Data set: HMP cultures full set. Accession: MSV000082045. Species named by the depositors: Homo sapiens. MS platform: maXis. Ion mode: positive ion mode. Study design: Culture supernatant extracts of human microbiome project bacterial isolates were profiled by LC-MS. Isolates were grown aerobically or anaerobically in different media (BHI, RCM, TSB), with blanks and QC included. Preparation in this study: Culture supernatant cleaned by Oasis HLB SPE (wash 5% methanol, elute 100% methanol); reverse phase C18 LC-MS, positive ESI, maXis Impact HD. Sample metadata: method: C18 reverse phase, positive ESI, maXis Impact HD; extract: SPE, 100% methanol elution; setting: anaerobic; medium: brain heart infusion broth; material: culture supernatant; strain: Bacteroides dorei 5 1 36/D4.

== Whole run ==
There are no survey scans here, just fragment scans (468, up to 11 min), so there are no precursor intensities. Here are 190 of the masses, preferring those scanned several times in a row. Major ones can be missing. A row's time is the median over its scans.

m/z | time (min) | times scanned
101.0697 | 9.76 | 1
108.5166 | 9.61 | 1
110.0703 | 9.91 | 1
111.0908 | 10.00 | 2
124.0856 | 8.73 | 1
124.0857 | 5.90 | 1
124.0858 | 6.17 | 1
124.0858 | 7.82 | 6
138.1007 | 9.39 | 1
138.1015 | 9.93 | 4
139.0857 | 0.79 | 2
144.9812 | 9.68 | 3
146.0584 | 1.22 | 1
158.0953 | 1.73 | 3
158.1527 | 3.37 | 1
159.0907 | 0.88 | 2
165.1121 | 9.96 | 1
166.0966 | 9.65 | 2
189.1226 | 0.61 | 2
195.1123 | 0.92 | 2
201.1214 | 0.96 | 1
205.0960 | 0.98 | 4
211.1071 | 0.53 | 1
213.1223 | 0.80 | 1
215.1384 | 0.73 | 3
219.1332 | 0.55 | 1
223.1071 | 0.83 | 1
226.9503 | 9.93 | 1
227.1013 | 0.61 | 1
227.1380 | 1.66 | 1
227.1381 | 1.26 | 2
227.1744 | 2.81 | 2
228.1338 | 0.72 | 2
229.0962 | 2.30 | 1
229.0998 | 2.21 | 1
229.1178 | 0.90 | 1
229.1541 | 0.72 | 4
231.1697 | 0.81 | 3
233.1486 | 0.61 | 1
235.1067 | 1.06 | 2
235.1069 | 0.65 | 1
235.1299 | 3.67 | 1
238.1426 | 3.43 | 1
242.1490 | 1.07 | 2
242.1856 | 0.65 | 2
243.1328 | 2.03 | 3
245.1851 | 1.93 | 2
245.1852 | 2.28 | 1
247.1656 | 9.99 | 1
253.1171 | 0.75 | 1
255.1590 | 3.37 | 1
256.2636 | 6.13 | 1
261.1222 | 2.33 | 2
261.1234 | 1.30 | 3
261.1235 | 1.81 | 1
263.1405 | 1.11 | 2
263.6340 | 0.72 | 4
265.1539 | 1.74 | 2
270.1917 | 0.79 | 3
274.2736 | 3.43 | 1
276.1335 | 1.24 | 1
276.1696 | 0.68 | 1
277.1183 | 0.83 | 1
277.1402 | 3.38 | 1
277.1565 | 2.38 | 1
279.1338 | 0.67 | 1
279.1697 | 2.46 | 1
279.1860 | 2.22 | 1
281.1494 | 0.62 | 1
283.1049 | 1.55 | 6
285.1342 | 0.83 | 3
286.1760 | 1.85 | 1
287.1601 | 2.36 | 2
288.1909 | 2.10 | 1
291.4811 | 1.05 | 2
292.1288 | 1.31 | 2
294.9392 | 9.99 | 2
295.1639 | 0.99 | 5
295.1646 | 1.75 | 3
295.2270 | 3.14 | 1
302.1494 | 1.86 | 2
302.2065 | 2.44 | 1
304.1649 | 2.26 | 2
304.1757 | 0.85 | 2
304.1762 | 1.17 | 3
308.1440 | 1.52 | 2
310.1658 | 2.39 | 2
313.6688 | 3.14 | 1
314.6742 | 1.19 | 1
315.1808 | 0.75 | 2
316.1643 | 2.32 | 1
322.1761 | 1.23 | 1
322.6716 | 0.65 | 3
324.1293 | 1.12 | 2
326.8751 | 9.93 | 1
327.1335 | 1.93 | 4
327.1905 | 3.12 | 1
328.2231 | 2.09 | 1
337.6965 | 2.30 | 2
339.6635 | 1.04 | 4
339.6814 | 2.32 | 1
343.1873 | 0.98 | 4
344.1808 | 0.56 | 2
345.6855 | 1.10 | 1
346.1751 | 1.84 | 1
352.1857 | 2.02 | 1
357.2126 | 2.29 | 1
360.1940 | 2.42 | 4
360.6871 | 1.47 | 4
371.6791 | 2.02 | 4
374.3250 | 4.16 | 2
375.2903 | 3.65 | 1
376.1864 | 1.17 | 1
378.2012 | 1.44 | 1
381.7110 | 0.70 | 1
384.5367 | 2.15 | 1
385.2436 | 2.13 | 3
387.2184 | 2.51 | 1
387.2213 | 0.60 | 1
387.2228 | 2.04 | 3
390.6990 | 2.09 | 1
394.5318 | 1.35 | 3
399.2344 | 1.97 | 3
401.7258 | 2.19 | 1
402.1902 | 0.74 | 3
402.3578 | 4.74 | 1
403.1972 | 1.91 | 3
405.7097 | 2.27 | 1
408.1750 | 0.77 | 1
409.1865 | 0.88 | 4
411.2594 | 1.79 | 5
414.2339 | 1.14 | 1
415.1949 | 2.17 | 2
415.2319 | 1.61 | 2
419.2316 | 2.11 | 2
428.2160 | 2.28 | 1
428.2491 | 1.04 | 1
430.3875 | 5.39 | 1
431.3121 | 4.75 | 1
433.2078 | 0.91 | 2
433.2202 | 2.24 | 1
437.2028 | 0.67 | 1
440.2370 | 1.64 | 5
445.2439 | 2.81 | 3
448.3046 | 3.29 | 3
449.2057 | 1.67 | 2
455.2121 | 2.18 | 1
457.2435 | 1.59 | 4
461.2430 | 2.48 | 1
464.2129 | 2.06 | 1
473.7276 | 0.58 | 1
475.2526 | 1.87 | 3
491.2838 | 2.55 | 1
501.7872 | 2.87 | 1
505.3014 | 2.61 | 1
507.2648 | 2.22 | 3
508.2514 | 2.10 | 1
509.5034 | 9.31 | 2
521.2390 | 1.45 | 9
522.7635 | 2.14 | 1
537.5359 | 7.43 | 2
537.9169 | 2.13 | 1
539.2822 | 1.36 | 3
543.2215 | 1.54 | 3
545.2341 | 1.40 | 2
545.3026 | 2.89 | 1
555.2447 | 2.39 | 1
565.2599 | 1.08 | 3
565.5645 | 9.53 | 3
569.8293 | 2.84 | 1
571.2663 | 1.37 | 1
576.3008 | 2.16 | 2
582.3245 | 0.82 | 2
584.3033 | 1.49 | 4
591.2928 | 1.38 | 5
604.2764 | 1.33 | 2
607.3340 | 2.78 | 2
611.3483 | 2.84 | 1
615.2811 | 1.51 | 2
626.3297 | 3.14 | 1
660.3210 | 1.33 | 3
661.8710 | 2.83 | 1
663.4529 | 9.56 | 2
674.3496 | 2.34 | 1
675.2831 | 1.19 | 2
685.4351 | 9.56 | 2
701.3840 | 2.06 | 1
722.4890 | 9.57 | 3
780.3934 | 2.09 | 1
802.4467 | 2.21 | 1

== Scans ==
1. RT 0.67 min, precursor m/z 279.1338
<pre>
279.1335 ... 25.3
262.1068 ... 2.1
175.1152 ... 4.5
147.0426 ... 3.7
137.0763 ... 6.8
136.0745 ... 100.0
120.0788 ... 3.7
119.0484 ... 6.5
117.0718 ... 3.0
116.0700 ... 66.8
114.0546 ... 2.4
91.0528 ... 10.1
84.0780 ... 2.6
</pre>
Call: C14H18N2O4, seen as [M+H]+. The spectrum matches tyrosyl-proline, NC(Cc1ccc(O)cc1)C(=O)N1CCCC1C(=O)O (MSI level 2). Class: Carboxylic acids and derivatives.
Fragment ions: 91.0528 C7H7+ benzyl/tropylium; 114.0546 C5H8NO2+ from *N1CCCC1C(=O)O; 116.0700 C5H10NO2+ from *N1CCCC1C(=O)O; 119.0484 C8H7O+; 136.0745 C8H10NO+ tyrosine immonium; 147.0426 C9H7O2+; 262.1068 C14H16NO4+ (NH3 lost); 279.1335 precursor

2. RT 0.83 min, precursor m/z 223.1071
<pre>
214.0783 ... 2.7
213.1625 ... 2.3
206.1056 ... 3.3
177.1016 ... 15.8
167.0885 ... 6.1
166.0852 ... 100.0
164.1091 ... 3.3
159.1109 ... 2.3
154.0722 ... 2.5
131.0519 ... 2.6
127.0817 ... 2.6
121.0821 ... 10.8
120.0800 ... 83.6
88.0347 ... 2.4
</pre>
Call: C11H14N2O3, seen as [M+H]+. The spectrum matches Glycyl-L-phenylalanine, NCC(=O)NC(Cc1ccccc1)C(=O)O (MSI level 2). Compound class: Carboxylic acids and derivatives.
Fragment ions: 166.0852 C9H12NO2+ from *NC(Cc1ccccc1)C(=O)O; 177.1016 C10H13N2O+ (CH2O2 lost)

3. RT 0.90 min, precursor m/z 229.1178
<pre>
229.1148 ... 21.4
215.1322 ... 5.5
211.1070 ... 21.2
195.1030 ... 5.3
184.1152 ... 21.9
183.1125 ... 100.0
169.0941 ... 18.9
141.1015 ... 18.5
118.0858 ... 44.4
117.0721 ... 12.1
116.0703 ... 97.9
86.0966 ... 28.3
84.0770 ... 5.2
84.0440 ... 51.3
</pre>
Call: [M+H]+ of C10H16N2O4; a weak lead is Pyroglutamylvaline, CC(C)C(NC(=O)C1CCC(=O)N1)C(=O)O or something close to it. Confidence 0.58. Class: Carboxylic acids and derivatives.
Fragment ions: 84.0440 C4H6NO+; 86.0966 C5H12N+; 116.0703 C5H10NO2+; 118.0858 C5H12NO2+; 141.1015 C7H13N2O+ (C3H4O3 lost); 183.1125 C9H15N2O2+ (CH2O2 lost); 211.1070 C10H15N2O3+ (H2O lost)

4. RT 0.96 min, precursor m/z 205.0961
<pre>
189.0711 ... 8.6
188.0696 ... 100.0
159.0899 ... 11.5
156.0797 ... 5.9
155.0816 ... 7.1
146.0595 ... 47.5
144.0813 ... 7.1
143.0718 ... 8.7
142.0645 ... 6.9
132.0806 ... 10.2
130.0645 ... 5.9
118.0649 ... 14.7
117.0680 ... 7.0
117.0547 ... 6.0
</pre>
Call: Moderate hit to Tryptophan, OC(=O)C(N)Cc1c[nH]c2ccccc12; C11H12N2O2 as [M+H]+. The formula is firmer than the structure. Could also be O=C(O)CNCc1c[nH]c2ccccc12. (Indoles and derivatives).
Fragment ions: 118.0649 C8H8N+ (C3H5NO2 lost); 130.0645 C9H8N+ (C2H5NO2 lost); 132.0806 C9H10N+ (C2H3NO2 lost); 142.0645 C10H8N+ (CH5NO2 lost); 144.0813 C10H10N+ (CH3NO2 lost); 146.0595 C9H8NO+ (C2H5NO lost); 188.0696 C11H10NO2+ (NH3 lost)

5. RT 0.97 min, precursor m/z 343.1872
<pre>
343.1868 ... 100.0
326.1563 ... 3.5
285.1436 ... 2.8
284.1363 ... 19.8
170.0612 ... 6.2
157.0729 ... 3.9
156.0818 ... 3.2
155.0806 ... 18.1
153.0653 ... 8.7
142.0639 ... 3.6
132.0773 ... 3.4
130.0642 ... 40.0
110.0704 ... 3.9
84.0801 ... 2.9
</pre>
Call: [M+H]+ of C17H22N6O2; a weak lead is NC(N)=NCCCC1NC(=O)C(Cc2c[nH]c3ccccc23)NC1=O or something close to it. Confidence 0.58. Class: Indoles and derivatives.
Fragment ions: 84.0801 C5H10N+; 110.0704 C5H8N3+; 130.0642 C9H8N+; 132.0773 C4H10N3O2+; 142.0639 C10H8N+; 153.0653 C7H9N2O2+; 155.0806 C7H11N2O2+; 285.1436 C14H17N6O+ (C3H6O lost); 343.1868 precursor

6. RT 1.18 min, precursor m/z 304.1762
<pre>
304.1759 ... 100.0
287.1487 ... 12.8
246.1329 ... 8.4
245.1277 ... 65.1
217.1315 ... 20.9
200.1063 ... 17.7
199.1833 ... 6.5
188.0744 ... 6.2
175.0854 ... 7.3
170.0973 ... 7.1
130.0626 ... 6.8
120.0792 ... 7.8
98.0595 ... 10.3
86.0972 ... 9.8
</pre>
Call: Likely N=C(N)NCCCC1NC(=O)C(Cc2ccccc2)NC1=O or a close isomer (C15H21N5O2, [M+H]+). Confidence 0.71.
Fragment ions: 86.0972 C5H12N+; 98.0595 C5H8NO+; 175.0854 C10H11N2O+; 200.1063 C13H14NO+; 245.1277 C14H17N2O2+ (CH5N3 lost); 287.1487 C15H19N4O2+ (NH3 lost); 304.1759 precursor

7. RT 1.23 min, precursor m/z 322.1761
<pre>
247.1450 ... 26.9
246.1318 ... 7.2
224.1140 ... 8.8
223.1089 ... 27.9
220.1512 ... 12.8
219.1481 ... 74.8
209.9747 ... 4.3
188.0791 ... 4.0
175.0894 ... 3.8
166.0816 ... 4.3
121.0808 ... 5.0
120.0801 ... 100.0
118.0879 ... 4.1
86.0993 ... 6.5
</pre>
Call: Likely Val-Phe-Gly, CC(C)C(N)C(=O)NC(Cc1ccccc1)C(=O)NCC(=O)O or a close isomer (C16H23N3O4, [M+H]+). Confidence 0.76. Class: Polypeptides.
Fragment ions: 166.0816 C4H12N3O4+; 219.1481 C13H19N2O+; 223.1089 C14H13N3+•; 247.1450 C14H19N2O2+ (C2H5NO2 lost)

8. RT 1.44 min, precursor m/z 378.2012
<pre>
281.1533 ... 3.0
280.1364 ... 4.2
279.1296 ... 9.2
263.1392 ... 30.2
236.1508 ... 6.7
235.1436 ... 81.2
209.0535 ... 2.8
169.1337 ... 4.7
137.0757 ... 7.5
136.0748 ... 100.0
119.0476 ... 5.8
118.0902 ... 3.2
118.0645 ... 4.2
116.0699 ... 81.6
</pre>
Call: [M+H]+ of C19H27N3O5; a weak lead is Tyr-Val-Pro, CC(C)C(NC(=O)C(N)Cc1ccc(O)cc1)C(=O)N1CCCC1C(=O)O or something close to it. Confidence 0.68. Class: Carboxylic acids and derivatives.
Fragment ions: 116.0699 C5H10NO2+; 118.0645 C8H8N+; 136.0748 C8H10NO+; 169.1337 C9H17N2O+; 235.1436 C13H19N2O2+; 263.1392 C14H19N2O3+

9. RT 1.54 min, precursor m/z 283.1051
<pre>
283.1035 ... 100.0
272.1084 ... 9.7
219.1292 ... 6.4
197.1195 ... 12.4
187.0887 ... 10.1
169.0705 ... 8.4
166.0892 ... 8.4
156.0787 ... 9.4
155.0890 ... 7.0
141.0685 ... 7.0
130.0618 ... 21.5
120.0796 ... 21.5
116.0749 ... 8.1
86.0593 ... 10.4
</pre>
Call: Likely cyclo(tyrosyl-prolyl), O=C1NC(Cc2ccc(O)cc2)C(=O)N2CCCC12 or a close isomer (C14H16N2O3, [M+Na]+). Confidence 0.84. Class: Carboxylic acids and derivatives. This ion alone may not settle the call.
Fragment ions: 86.0593 C4H8NO+; 130.0618 C7H9NNa+; 141.0685 C11H9+; 156.0787 C9H11NNa+; 197.1195 C14H15N+•; 283.1035 precursor

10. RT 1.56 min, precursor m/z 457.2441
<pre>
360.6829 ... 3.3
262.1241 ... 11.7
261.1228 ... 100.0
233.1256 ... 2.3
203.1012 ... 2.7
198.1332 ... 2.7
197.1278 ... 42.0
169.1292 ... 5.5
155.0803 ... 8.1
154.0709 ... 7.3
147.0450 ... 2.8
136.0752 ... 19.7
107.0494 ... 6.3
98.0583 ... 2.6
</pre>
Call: [M+H]+ of C24H32N4O5; a weak lead is Mabetailiamide, CC(C)C1NC(=O)C2CCCN2C(=O)C(Cc2ccc(O)cc2)NC(=O)C2CCCN2C1=O or something close to it. Confidence 0.59. Class: Carboxylic acids and derivatives.
Fragment ions: 107.0494 C7H7O+; 136.0752 C8H10NO+; 154.0709 C4H12NO5+; 155.0803 C7H11N2O2+; 197.1278 C10H17N2O2+; 261.1228 C14H17N2O3+

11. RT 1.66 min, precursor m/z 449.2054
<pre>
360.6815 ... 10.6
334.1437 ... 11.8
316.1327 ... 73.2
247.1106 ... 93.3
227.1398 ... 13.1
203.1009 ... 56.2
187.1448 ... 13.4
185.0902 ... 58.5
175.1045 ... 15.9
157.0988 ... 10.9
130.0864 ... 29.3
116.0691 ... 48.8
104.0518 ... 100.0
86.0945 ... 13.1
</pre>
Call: Likely CSCCC(NC(=O)C(NC(=O)C(N)C(C)O)C(C)O)C(=O)N1CCCC1C(=O)O or a close isomer (C18H32N4O7S, [M+H]+). Confidence 0.76. Class: Carboxylic acids and derivatives.
Fragment ions: 104.0518 C4H10NS+; 130.0864 C6H12NO2+; 185.0902 C8H13N2O3+; 187.1448 C9H19N2O2+; 203.1009 C8H15N2O4+; 227.1398 C11H19N2O3+; 247.1106 C10H19N2O3S+; 316.1327 C13H22N3O4S+

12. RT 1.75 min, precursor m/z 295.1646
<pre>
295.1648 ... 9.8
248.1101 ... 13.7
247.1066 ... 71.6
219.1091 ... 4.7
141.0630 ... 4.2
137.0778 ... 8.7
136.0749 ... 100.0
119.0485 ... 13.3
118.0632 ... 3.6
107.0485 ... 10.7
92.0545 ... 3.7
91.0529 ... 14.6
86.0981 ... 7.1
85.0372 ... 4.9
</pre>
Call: Likely H-Tyr-Leu-OH, CC(C)CC(NC(=O)C(N)Cc1ccc(O)cc1)C(=O)O or a close isomer (C15H22N2O4, [M+H]+). Confidence 0.85. Class: Carboxylic acids and derivatives.
Fragment ions: 91.0529 C7H7+; 107.0485 C7H7O+; 119.0485 C8H7O+; 136.0749 C8H10NO+; 247.1066 C13H15N2O3+; 295.1648 precursor

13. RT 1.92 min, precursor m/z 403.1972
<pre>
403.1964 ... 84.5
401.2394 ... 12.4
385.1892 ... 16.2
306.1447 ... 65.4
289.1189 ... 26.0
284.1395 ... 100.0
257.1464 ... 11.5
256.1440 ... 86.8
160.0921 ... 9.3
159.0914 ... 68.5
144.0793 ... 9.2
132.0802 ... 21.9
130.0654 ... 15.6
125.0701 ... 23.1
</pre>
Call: [M+H]+ of C20H26N4O5; a weak lead is CC(O)C(NC(=O)C(Cc1c[nH]c2ccccc12)NC(=O)C1CCCN1)C(=O)O or something close to it. Confidence 0.66. Class: Carboxylic acids and derivatives.
Fragment ions: 125.0701 C6H9N2O+; 130.0654 C9H8N+; 132.0802 C9H10N+; 144.0793 C10H10N+; 159.0914 C10H11N2+; 256.1440 C15H18N3O+; 284.1395 C16H18N3O2+; 289.1189 C15H17N2O4+; 306.1447 C15H20N3O4+ (C5H7NO lost); 403.1964 precursor

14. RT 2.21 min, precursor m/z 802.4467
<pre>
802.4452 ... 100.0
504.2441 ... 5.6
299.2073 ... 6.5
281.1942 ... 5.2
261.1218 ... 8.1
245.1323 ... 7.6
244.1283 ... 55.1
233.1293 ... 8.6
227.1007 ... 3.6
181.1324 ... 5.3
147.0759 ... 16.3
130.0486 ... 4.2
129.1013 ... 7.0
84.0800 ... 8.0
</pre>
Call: [M+H]+ of C38H59N9O10; a weak lead is CC(NC(=O)C(N)CCCCN)C(=O)NC(C(=O)N1CCCC1C(=O)NC(Cc1ccc(O)cc1)C(=O)N1CCCC1C(=O)NC(CCC(N)=O)C(=O)O)C(C)C or something close to it. Confidence 0.55. Class: Carboxylic acids and derivatives.
Fragment ions: 84.0800 C5H10N+; 129.1013 C6H13N2O+; 130.0486 C5H8NO3+; 147.0759 C5H11N2O3+; 181.1324 C10H17N2O+; 233.1293 C13H17N2O2+; 299.2073 C14H27N4O3+; 802.4452 precursor

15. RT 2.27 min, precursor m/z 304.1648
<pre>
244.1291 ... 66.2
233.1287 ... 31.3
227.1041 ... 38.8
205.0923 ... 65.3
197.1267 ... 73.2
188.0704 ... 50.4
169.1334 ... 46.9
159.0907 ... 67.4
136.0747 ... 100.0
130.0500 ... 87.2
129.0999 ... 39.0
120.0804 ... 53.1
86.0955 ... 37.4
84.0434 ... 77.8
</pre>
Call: [M+H]+ of C16H21N3O3; a weak lead is Val-trp, CC(C)C(N)C(=O)NC(Cc1c[nH]c2ccccc12)C(=O)O or something close to it. Confidence 0.68. Class: Carboxylic acids and derivatives.
Candidates for C16H21N3O3 [M+H]+, with the chance of each: Val-trp, CC(C)C(N)C(=O)NC(Cc1c[nH]c2ccccc12)C(=O)O: 0.19; tryptophylvaline, CC(C)C(NC(=O)C(N)Cc1c[nH]c2ccccc12)C(=O)O: 0.17; not listed: 0.64
Fragment ions: 84.0434 C4H6NO+; 86.0955 C5H12N+; 130.0500 C5H8NO3+; 136.0747 C8H10NO+; 159.0907 C10H11N2+; 169.1334 C9H17N2O+; 188.0704 C11H10NO2+; 197.1267 C10H17N2O2+; 227.1041 C13H13N3O+•; 233.1287 C13H17N2O2+ (C3H5NO lost)

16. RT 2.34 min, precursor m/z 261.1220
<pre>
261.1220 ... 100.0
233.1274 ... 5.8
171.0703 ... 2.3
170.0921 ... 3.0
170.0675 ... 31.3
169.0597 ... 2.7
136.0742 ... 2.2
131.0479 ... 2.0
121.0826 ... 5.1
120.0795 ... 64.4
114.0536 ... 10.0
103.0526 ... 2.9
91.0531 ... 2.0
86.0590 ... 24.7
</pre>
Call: [M+H]+ of C14H16N2O3. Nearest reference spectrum cyclo(Phe-4-Hyp), O=C1NC(Cc2ccccc2)C(=O)N2CC(O)CC12; the fit is partial, so an isomer is as likely. Class: Carboxylic acids and derivatives.
Fragment ions: 114.0536 C5H8NO2+; 131.0479 C9H7O+; 170.0675 C7H10N2O3+•; 233.1274 C13H17N2O2+ (CO lost); 261.1220 precursor

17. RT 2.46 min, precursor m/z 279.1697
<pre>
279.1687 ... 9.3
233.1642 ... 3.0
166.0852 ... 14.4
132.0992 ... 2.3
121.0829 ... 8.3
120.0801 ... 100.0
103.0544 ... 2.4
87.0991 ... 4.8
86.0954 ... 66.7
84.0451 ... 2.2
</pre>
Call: [M+H]+ of C15H22N2O3; a weak lead is H-Phe-Leu-OH, CC(C)CC(NC(=O)C(N)Cc1ccccc1)C(=O)O or something close to it. Confidence 0.54. Class: Carboxylic acids and derivatives.
Fragment ions: 86.0954 C5H12N+; 166.0852 C9H12NO2+; 279.1687 precursor

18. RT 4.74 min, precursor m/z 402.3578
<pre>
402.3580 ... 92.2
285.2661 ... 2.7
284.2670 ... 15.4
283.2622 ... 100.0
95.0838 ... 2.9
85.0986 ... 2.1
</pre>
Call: [M]+ of C23H48NO4; a weak lead is 2-hexadecanoyloxyethyl-bis(2-hydroxyethyl)-methylazanium, CCCCCCCCCCCCCCCC(=O)OCC[N+](C)(CCO)CCO or something close to it. A better scan would help confirm this. Confidence 0.64.
Fragment ions: 283.2622 C18H35O2+; 402.3580 precursor

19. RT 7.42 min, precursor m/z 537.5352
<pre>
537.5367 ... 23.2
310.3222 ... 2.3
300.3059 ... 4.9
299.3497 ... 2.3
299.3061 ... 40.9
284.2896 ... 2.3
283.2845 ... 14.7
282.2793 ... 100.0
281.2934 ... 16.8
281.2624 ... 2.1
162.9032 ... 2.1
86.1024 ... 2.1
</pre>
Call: [M+H]+ of C34H68N2O2; a weak lead is N-[2-(hexadecanoylamino)ethyl]hexadecanamide, CCCCCCCCCCCCCCCC(=O)NCCNC(=O)CCCCCCCCCCCCCCC or something close to it. Confidence 0.67. Class: Fatty Acyls.
Fragment ions: 281.2934 C18H37N2+; 282.2793 C18H36NO+; 299.3061 C18H39N2O+; 537.5367 precursor

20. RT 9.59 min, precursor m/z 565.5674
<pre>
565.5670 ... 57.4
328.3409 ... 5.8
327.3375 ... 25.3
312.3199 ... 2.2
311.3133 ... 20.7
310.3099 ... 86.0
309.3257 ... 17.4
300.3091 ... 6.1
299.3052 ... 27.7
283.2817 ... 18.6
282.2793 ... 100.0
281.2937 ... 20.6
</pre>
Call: Likely N-[2-(hexadecanoylamino)ethyl]octadecanamide, CCCCCCCCCCCCCCCCCC(=O)NCCNC(=O)CCCCCCCCCCCCCCC or a close isomer (C36H72N2O2, [M+H]+). Confidence 0.73. Class: Fatty Acyls.
Fragment ions: 281.2937 C18H37N2+; 282.2793 C18H36NO+; 299.3052 C18H39N2O+; 309.3257 C20H41N2+; 310.3099 C20H40NO+; 327.3375 C20H43N2O+; 565.5670 precursor

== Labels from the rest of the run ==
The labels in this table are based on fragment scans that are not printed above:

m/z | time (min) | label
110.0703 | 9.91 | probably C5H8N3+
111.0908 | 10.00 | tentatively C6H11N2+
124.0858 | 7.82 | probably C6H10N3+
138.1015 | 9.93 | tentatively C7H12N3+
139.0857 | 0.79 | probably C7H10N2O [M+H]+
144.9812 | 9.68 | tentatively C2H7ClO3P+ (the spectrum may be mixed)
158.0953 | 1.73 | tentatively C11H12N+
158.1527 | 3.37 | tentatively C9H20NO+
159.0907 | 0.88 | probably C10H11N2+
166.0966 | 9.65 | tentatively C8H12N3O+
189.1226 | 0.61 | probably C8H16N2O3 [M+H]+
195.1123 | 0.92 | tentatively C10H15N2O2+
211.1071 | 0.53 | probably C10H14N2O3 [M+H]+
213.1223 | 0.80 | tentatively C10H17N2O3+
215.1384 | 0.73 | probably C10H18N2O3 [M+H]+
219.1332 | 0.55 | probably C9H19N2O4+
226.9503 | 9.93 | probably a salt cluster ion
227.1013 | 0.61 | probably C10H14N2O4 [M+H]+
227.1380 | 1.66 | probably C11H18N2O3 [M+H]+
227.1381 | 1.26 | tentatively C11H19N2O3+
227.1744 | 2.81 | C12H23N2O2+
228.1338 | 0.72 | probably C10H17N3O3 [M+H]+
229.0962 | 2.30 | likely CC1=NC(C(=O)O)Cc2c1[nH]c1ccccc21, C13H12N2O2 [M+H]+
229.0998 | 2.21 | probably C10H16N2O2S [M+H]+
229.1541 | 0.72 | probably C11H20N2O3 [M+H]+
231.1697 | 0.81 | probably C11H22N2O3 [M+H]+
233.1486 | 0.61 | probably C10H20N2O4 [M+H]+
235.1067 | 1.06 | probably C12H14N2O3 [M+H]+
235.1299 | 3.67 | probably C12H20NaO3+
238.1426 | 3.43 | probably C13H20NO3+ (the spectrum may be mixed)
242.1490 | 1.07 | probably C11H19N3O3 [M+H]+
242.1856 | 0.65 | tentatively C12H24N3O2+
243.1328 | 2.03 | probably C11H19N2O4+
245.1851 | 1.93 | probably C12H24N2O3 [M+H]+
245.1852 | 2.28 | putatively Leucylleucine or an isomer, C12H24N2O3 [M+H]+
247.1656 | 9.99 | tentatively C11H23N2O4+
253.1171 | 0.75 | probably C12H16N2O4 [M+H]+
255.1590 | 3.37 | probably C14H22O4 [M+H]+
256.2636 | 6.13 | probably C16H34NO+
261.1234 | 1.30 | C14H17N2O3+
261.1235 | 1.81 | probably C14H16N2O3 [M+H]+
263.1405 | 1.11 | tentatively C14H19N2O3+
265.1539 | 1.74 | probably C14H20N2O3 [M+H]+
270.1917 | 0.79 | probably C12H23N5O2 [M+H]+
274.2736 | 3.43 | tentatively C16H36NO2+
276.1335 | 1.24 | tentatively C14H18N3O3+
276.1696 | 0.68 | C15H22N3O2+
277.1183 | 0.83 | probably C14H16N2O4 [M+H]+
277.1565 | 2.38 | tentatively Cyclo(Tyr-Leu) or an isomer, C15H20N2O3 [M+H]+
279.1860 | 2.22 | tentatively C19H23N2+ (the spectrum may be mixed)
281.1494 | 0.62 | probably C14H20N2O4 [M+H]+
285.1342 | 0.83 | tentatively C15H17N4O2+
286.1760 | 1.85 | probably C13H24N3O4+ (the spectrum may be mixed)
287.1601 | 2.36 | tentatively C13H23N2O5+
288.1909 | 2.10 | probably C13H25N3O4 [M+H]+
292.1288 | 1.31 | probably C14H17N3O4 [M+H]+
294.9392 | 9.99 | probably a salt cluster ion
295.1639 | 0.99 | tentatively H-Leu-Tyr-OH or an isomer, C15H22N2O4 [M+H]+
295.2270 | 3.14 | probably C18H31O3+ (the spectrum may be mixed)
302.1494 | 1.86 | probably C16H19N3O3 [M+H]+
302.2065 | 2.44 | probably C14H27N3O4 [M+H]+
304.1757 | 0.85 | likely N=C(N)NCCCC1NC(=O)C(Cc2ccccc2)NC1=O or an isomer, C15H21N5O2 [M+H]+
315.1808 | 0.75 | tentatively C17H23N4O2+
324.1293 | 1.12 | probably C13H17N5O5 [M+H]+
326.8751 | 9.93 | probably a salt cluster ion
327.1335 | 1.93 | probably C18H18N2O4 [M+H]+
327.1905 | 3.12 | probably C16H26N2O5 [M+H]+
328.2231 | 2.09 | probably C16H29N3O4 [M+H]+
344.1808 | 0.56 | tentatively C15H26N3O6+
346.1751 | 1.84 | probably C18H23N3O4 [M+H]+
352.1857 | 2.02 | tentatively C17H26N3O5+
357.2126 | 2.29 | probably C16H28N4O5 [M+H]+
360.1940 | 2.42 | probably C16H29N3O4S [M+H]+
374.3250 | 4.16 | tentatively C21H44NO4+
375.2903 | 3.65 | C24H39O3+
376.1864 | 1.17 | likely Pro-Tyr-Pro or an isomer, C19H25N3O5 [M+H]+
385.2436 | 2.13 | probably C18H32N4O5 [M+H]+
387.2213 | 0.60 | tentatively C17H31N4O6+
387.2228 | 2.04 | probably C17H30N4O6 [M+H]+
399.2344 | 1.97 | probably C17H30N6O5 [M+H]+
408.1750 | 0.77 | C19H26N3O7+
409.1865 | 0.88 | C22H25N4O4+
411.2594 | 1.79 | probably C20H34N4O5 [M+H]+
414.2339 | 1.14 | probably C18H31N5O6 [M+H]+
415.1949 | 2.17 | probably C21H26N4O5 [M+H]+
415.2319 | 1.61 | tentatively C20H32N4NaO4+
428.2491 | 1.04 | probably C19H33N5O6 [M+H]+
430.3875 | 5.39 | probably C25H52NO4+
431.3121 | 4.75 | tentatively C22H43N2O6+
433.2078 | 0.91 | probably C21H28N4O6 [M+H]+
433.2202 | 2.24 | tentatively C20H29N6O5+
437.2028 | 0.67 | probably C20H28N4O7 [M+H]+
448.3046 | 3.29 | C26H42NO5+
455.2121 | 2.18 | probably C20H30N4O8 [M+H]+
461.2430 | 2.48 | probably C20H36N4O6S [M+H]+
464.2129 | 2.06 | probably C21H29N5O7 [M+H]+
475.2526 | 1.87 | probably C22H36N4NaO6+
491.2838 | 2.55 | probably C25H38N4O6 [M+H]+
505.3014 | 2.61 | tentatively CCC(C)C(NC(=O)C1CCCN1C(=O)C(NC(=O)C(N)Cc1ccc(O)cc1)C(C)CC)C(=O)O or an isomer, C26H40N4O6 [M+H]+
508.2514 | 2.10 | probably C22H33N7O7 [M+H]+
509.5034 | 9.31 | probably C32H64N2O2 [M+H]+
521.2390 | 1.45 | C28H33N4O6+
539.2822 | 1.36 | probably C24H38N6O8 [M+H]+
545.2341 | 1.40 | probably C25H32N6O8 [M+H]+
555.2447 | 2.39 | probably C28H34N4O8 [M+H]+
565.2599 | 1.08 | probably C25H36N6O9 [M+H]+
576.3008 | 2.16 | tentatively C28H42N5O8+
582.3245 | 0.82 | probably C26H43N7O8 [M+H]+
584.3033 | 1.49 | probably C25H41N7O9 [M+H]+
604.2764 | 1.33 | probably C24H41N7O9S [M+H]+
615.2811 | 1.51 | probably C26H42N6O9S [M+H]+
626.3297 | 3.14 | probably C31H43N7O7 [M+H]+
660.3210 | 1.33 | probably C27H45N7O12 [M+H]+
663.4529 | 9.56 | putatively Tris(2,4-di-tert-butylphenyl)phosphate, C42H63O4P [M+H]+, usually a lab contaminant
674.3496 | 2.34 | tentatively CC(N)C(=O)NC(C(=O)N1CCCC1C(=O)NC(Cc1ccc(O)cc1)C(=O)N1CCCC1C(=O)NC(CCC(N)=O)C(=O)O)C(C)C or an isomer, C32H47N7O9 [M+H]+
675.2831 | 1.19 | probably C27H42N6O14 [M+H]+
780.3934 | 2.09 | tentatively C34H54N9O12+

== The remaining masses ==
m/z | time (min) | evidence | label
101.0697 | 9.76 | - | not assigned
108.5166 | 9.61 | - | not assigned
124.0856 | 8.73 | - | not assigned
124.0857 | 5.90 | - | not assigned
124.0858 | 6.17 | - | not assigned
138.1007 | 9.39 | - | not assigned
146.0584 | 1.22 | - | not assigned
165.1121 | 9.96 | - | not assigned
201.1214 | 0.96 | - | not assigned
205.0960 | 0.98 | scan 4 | tentatively Tryptophan or an isomer, C11H12N2O2 [M+H]+
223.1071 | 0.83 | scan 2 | putatively Glycyl-L-phenylalanine, C11H14N2O3 [M+H]+
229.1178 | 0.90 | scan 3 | tentatively Pyroglutamylvaline or an isomer, C10H16N2O4 [M+H]+
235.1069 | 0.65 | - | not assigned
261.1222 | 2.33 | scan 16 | tentatively cyclo(Phe-4-Hyp) or an isomer, C14H16N2O3 [M+H]+
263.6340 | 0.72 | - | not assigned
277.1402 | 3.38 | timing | probably [M+Na]+ of the molecule that gives 255.1590 (C14H22O4)
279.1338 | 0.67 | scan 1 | putatively tyrosyl-proline, C14H18N2O4 [M+H]+
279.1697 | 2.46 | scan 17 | tentatively H-Phe-Leu-OH or an isomer, C15H22N2O3 [M+H]+
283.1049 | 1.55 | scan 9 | likely cyclo(tyrosyl-prolyl) or an isomer, C14H16N2O3 [M+Na]+
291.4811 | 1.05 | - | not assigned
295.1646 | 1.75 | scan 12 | likely H-Tyr-Leu-OH or an isomer, C15H22N2O4 [M+H]+
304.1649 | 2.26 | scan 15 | tentatively Val-trp or an isomer, C16H21N3O3 [M+H]+
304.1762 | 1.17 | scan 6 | likely N=C(N)NCCCC1NC(=O)C(Cc2ccccc2)NC1=O or an isomer, C15H21N5O2 [M+H]+
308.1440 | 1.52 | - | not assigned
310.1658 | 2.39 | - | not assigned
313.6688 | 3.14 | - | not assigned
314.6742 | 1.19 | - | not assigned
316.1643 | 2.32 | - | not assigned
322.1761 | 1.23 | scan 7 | likely Val-Phe-Gly or an isomer, C16H23N3O4 [M+H]+
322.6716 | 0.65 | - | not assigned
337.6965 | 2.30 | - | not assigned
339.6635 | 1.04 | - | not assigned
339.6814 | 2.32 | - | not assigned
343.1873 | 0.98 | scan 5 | tentatively NC(N)=NCCCC1NC(=O)C(Cc2c[nH]c3ccccc23)NC1=O or an isomer, C17H22N6O2 [M+H]+
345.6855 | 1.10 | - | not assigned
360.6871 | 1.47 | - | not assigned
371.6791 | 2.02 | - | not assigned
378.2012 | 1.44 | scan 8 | tentatively Tyr-Val-Pro or an isomer, C19H27N3O5 [M+H]+
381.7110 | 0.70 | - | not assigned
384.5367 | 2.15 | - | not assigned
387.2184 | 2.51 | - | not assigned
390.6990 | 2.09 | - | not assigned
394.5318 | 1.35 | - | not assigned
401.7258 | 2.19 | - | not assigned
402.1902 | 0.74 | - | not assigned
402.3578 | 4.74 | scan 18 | tentatively 2-hexadecanoyloxyethyl-bis(2-hydroxyethyl)-methylazanium or an isomer, C23H48NO4 [M]+, usually a lab contaminant
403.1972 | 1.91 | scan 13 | tentatively CC(O)C(NC(=O)C(Cc1c[nH]c2ccccc12)NC(=O)C1CCCN1)C(=O)O or an isomer, C20H26N4O5 [M+H]+
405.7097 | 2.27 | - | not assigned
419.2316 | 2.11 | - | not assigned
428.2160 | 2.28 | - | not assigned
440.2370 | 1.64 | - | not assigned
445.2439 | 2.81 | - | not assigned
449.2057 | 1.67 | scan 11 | likely CSCCC(NC(=O)C(NC(=O)C(N)C(C)O)C(C)O)C(=O)N1CCCC1C(=O)O or an isomer, C18H32N4O7S [M+H]+
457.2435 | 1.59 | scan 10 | tentatively Mabetailiamide or an isomer, C24H32N4O5 [M+H]+
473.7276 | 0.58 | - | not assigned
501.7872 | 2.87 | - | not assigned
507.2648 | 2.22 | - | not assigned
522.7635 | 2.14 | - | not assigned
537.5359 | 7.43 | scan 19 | tentatively N-[2-(hexadecanoylamino)ethyl]hexadecanamide or an isomer, C34H68N2O2 [M+H]+, usually a lab contaminant
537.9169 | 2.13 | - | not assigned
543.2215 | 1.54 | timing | probably [2M+Na]+ of the molecule that gives 283.1049 (likely cyclo(tyrosyl-prolyl) or an isomer)
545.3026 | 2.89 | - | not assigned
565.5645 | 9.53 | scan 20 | likely N-[2-(hexadecanoylamino)ethyl]octadecanamide or an isomer, C36H72N2O2 [M+H]+, usually a lab contaminant
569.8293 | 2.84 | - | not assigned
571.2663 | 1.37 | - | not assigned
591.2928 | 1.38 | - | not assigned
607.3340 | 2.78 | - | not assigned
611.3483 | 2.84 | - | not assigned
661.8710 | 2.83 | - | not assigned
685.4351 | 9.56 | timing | probably [M+Na]+ of the molecule that gives 663.4529 (putatively Tris(2,4-di-tert-butylphenyl)phosphate), usually a lab contaminant
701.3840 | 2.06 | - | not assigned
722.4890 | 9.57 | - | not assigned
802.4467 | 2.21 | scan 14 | tentatively CC(NC(=O)C(N)CCCCN)C(=O)NC(C(=O)N1CCCC1C(=O)NC(Cc1ccc(O)cc1)C(=O)N1CCCC1C(=O)NC(CCC(N)=O)C(=O)O)C(C)C or an isomer, C38H59N9O10 [M+H]+

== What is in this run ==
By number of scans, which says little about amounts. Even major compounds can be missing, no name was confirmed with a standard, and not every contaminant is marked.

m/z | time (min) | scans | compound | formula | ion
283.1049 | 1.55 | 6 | likely cyclo(tyrosyl-prolyl) or an isomer | C14H16N2O3 | [M+Na]+
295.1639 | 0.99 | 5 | tentatively H-Leu-Tyr-OH or an isomer | C15H22N2O4 | [M+H]+
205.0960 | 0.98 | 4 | tentatively Tryptophan or an isomer | C11H12N2O2 | [M+H]+
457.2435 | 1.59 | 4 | tentatively Mabetailiamide or an isomer | C24H32N4O5 | [M+H]+
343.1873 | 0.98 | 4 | tentatively NC(N)=NCCCC1NC(=O)C(Cc2c[nH]c3ccccc23)NC1=O or an isomer | C17H22N6O2 | [M+H]+
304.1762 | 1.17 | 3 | likely N=C(N)NCCCC1NC(=O)C(Cc2ccccc2)NC1=O or an isomer | C15H21N5O2 | [M+H]+
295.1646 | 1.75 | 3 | likely H-Tyr-Leu-OH or an isomer | C15H22N2O4 | [M+H]+
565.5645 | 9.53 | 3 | likely N-[2-(hexadecanoylamino)ethyl]octadecanamide or an isomer, usually a lab contaminant | C36H72N2O2 | [M+H]+
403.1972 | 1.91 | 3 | tentatively CC(O)C(NC(=O)C(Cc1c[nH]c2ccccc12)NC(=O)C1CCCN1)C(=O)O or an isomer | C20H26N4O5 | [M+H]+
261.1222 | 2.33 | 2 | tentatively cyclo(Phe-4-Hyp) or an isomer | C14H16N2O3 | [M+H]+
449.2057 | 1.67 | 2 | likely CSCCC(NC(=O)C(NC(=O)C(N)C(C)O)C(C)O)C(=O)N1CCCC1C(=O)O or an isomer | C18H32N4O7S | [M+H]+
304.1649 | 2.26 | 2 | tentatively Val-trp or an isomer | C16H21N3O3 | [M+H]+
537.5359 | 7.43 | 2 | tentatively N-[2-(hexadecanoylamino)ethyl]hexadecanamide or an isomer, usually a lab contaminant | C34H68N2O2 | [M+H]+
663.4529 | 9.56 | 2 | putatively Tris(2,4-di-tert-butylphenyl)phosphate, usually a lab contaminant | C42H63O4P | [M+H]+
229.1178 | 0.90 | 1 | tentatively Pyroglutamylvaline or an isomer | C10H16N2O4 | [M+H]+
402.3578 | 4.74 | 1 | tentatively 2-hexadecanoyloxyethyl-bis(2-hydroxyethyl)-methylazanium or an isomer, usually a lab contaminant | C23H48NO4 | [M]+
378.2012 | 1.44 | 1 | tentatively Tyr-Val-Pro or an isomer | C19H27N3O5 | [M+H]+
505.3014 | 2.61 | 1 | tentatively CCC(C)C(NC(=O)C1CCCN1C(=O)C(NC(=O)C(N)Cc1ccc(O)cc1)C(C)CC)C(=O)O or an isomer | C26H40N4O6 | [M+H]+
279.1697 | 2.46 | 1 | tentatively H-Phe-Leu-OH or an isomer | C15H22N2O3 | [M+H]+
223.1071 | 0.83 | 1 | putatively Glycyl-L-phenylalanine | C11H14N2O3 | [M+H]+
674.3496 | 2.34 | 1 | tentatively CC(N)C(=O)NC(C(=O)N1CCCC1C(=O)NC(Cc1ccc(O)cc1)C(=O)N1CCCC1C(=O)NC(CCC(N)=O)C(=O)O)C(C)C or an isomer | C32H47N7O9 | [M+H]+
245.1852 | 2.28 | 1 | putatively Leucylleucine or an isomer | C12H24N2O3 | [M+H]+
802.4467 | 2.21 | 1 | tentatively CC(NC(=O)C(N)CCCCN)C(=O)NC(C(=O)N1CCCC1C(=O)NC(Cc1ccc(O)cc1)C(=O)N1CCCC1C(=O)NC(CCC(N)=O)C(=O)O)C(C)C or an isomer | C38H59N9O10 | [M+H]+
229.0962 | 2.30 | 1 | likely CC1=NC(C(=O)O)Cc2c1[nH]c1ccccc21 | C13H12N2O2 | [M+H]+
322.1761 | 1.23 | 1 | likely Val-Phe-Gly or an isomer | C16H23N3O4 | [M+H]+
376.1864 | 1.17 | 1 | likely Pro-Tyr-Pro or an isomer | C19H25N3O5 | [M+H]+
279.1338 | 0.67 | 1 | putatively tyrosyl-proline | C14H18N2O4 | [M+H]+
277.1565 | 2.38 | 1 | tentatively Cyclo(Tyr-Leu) or an isomer | C15H20N2O3 | [M+H]+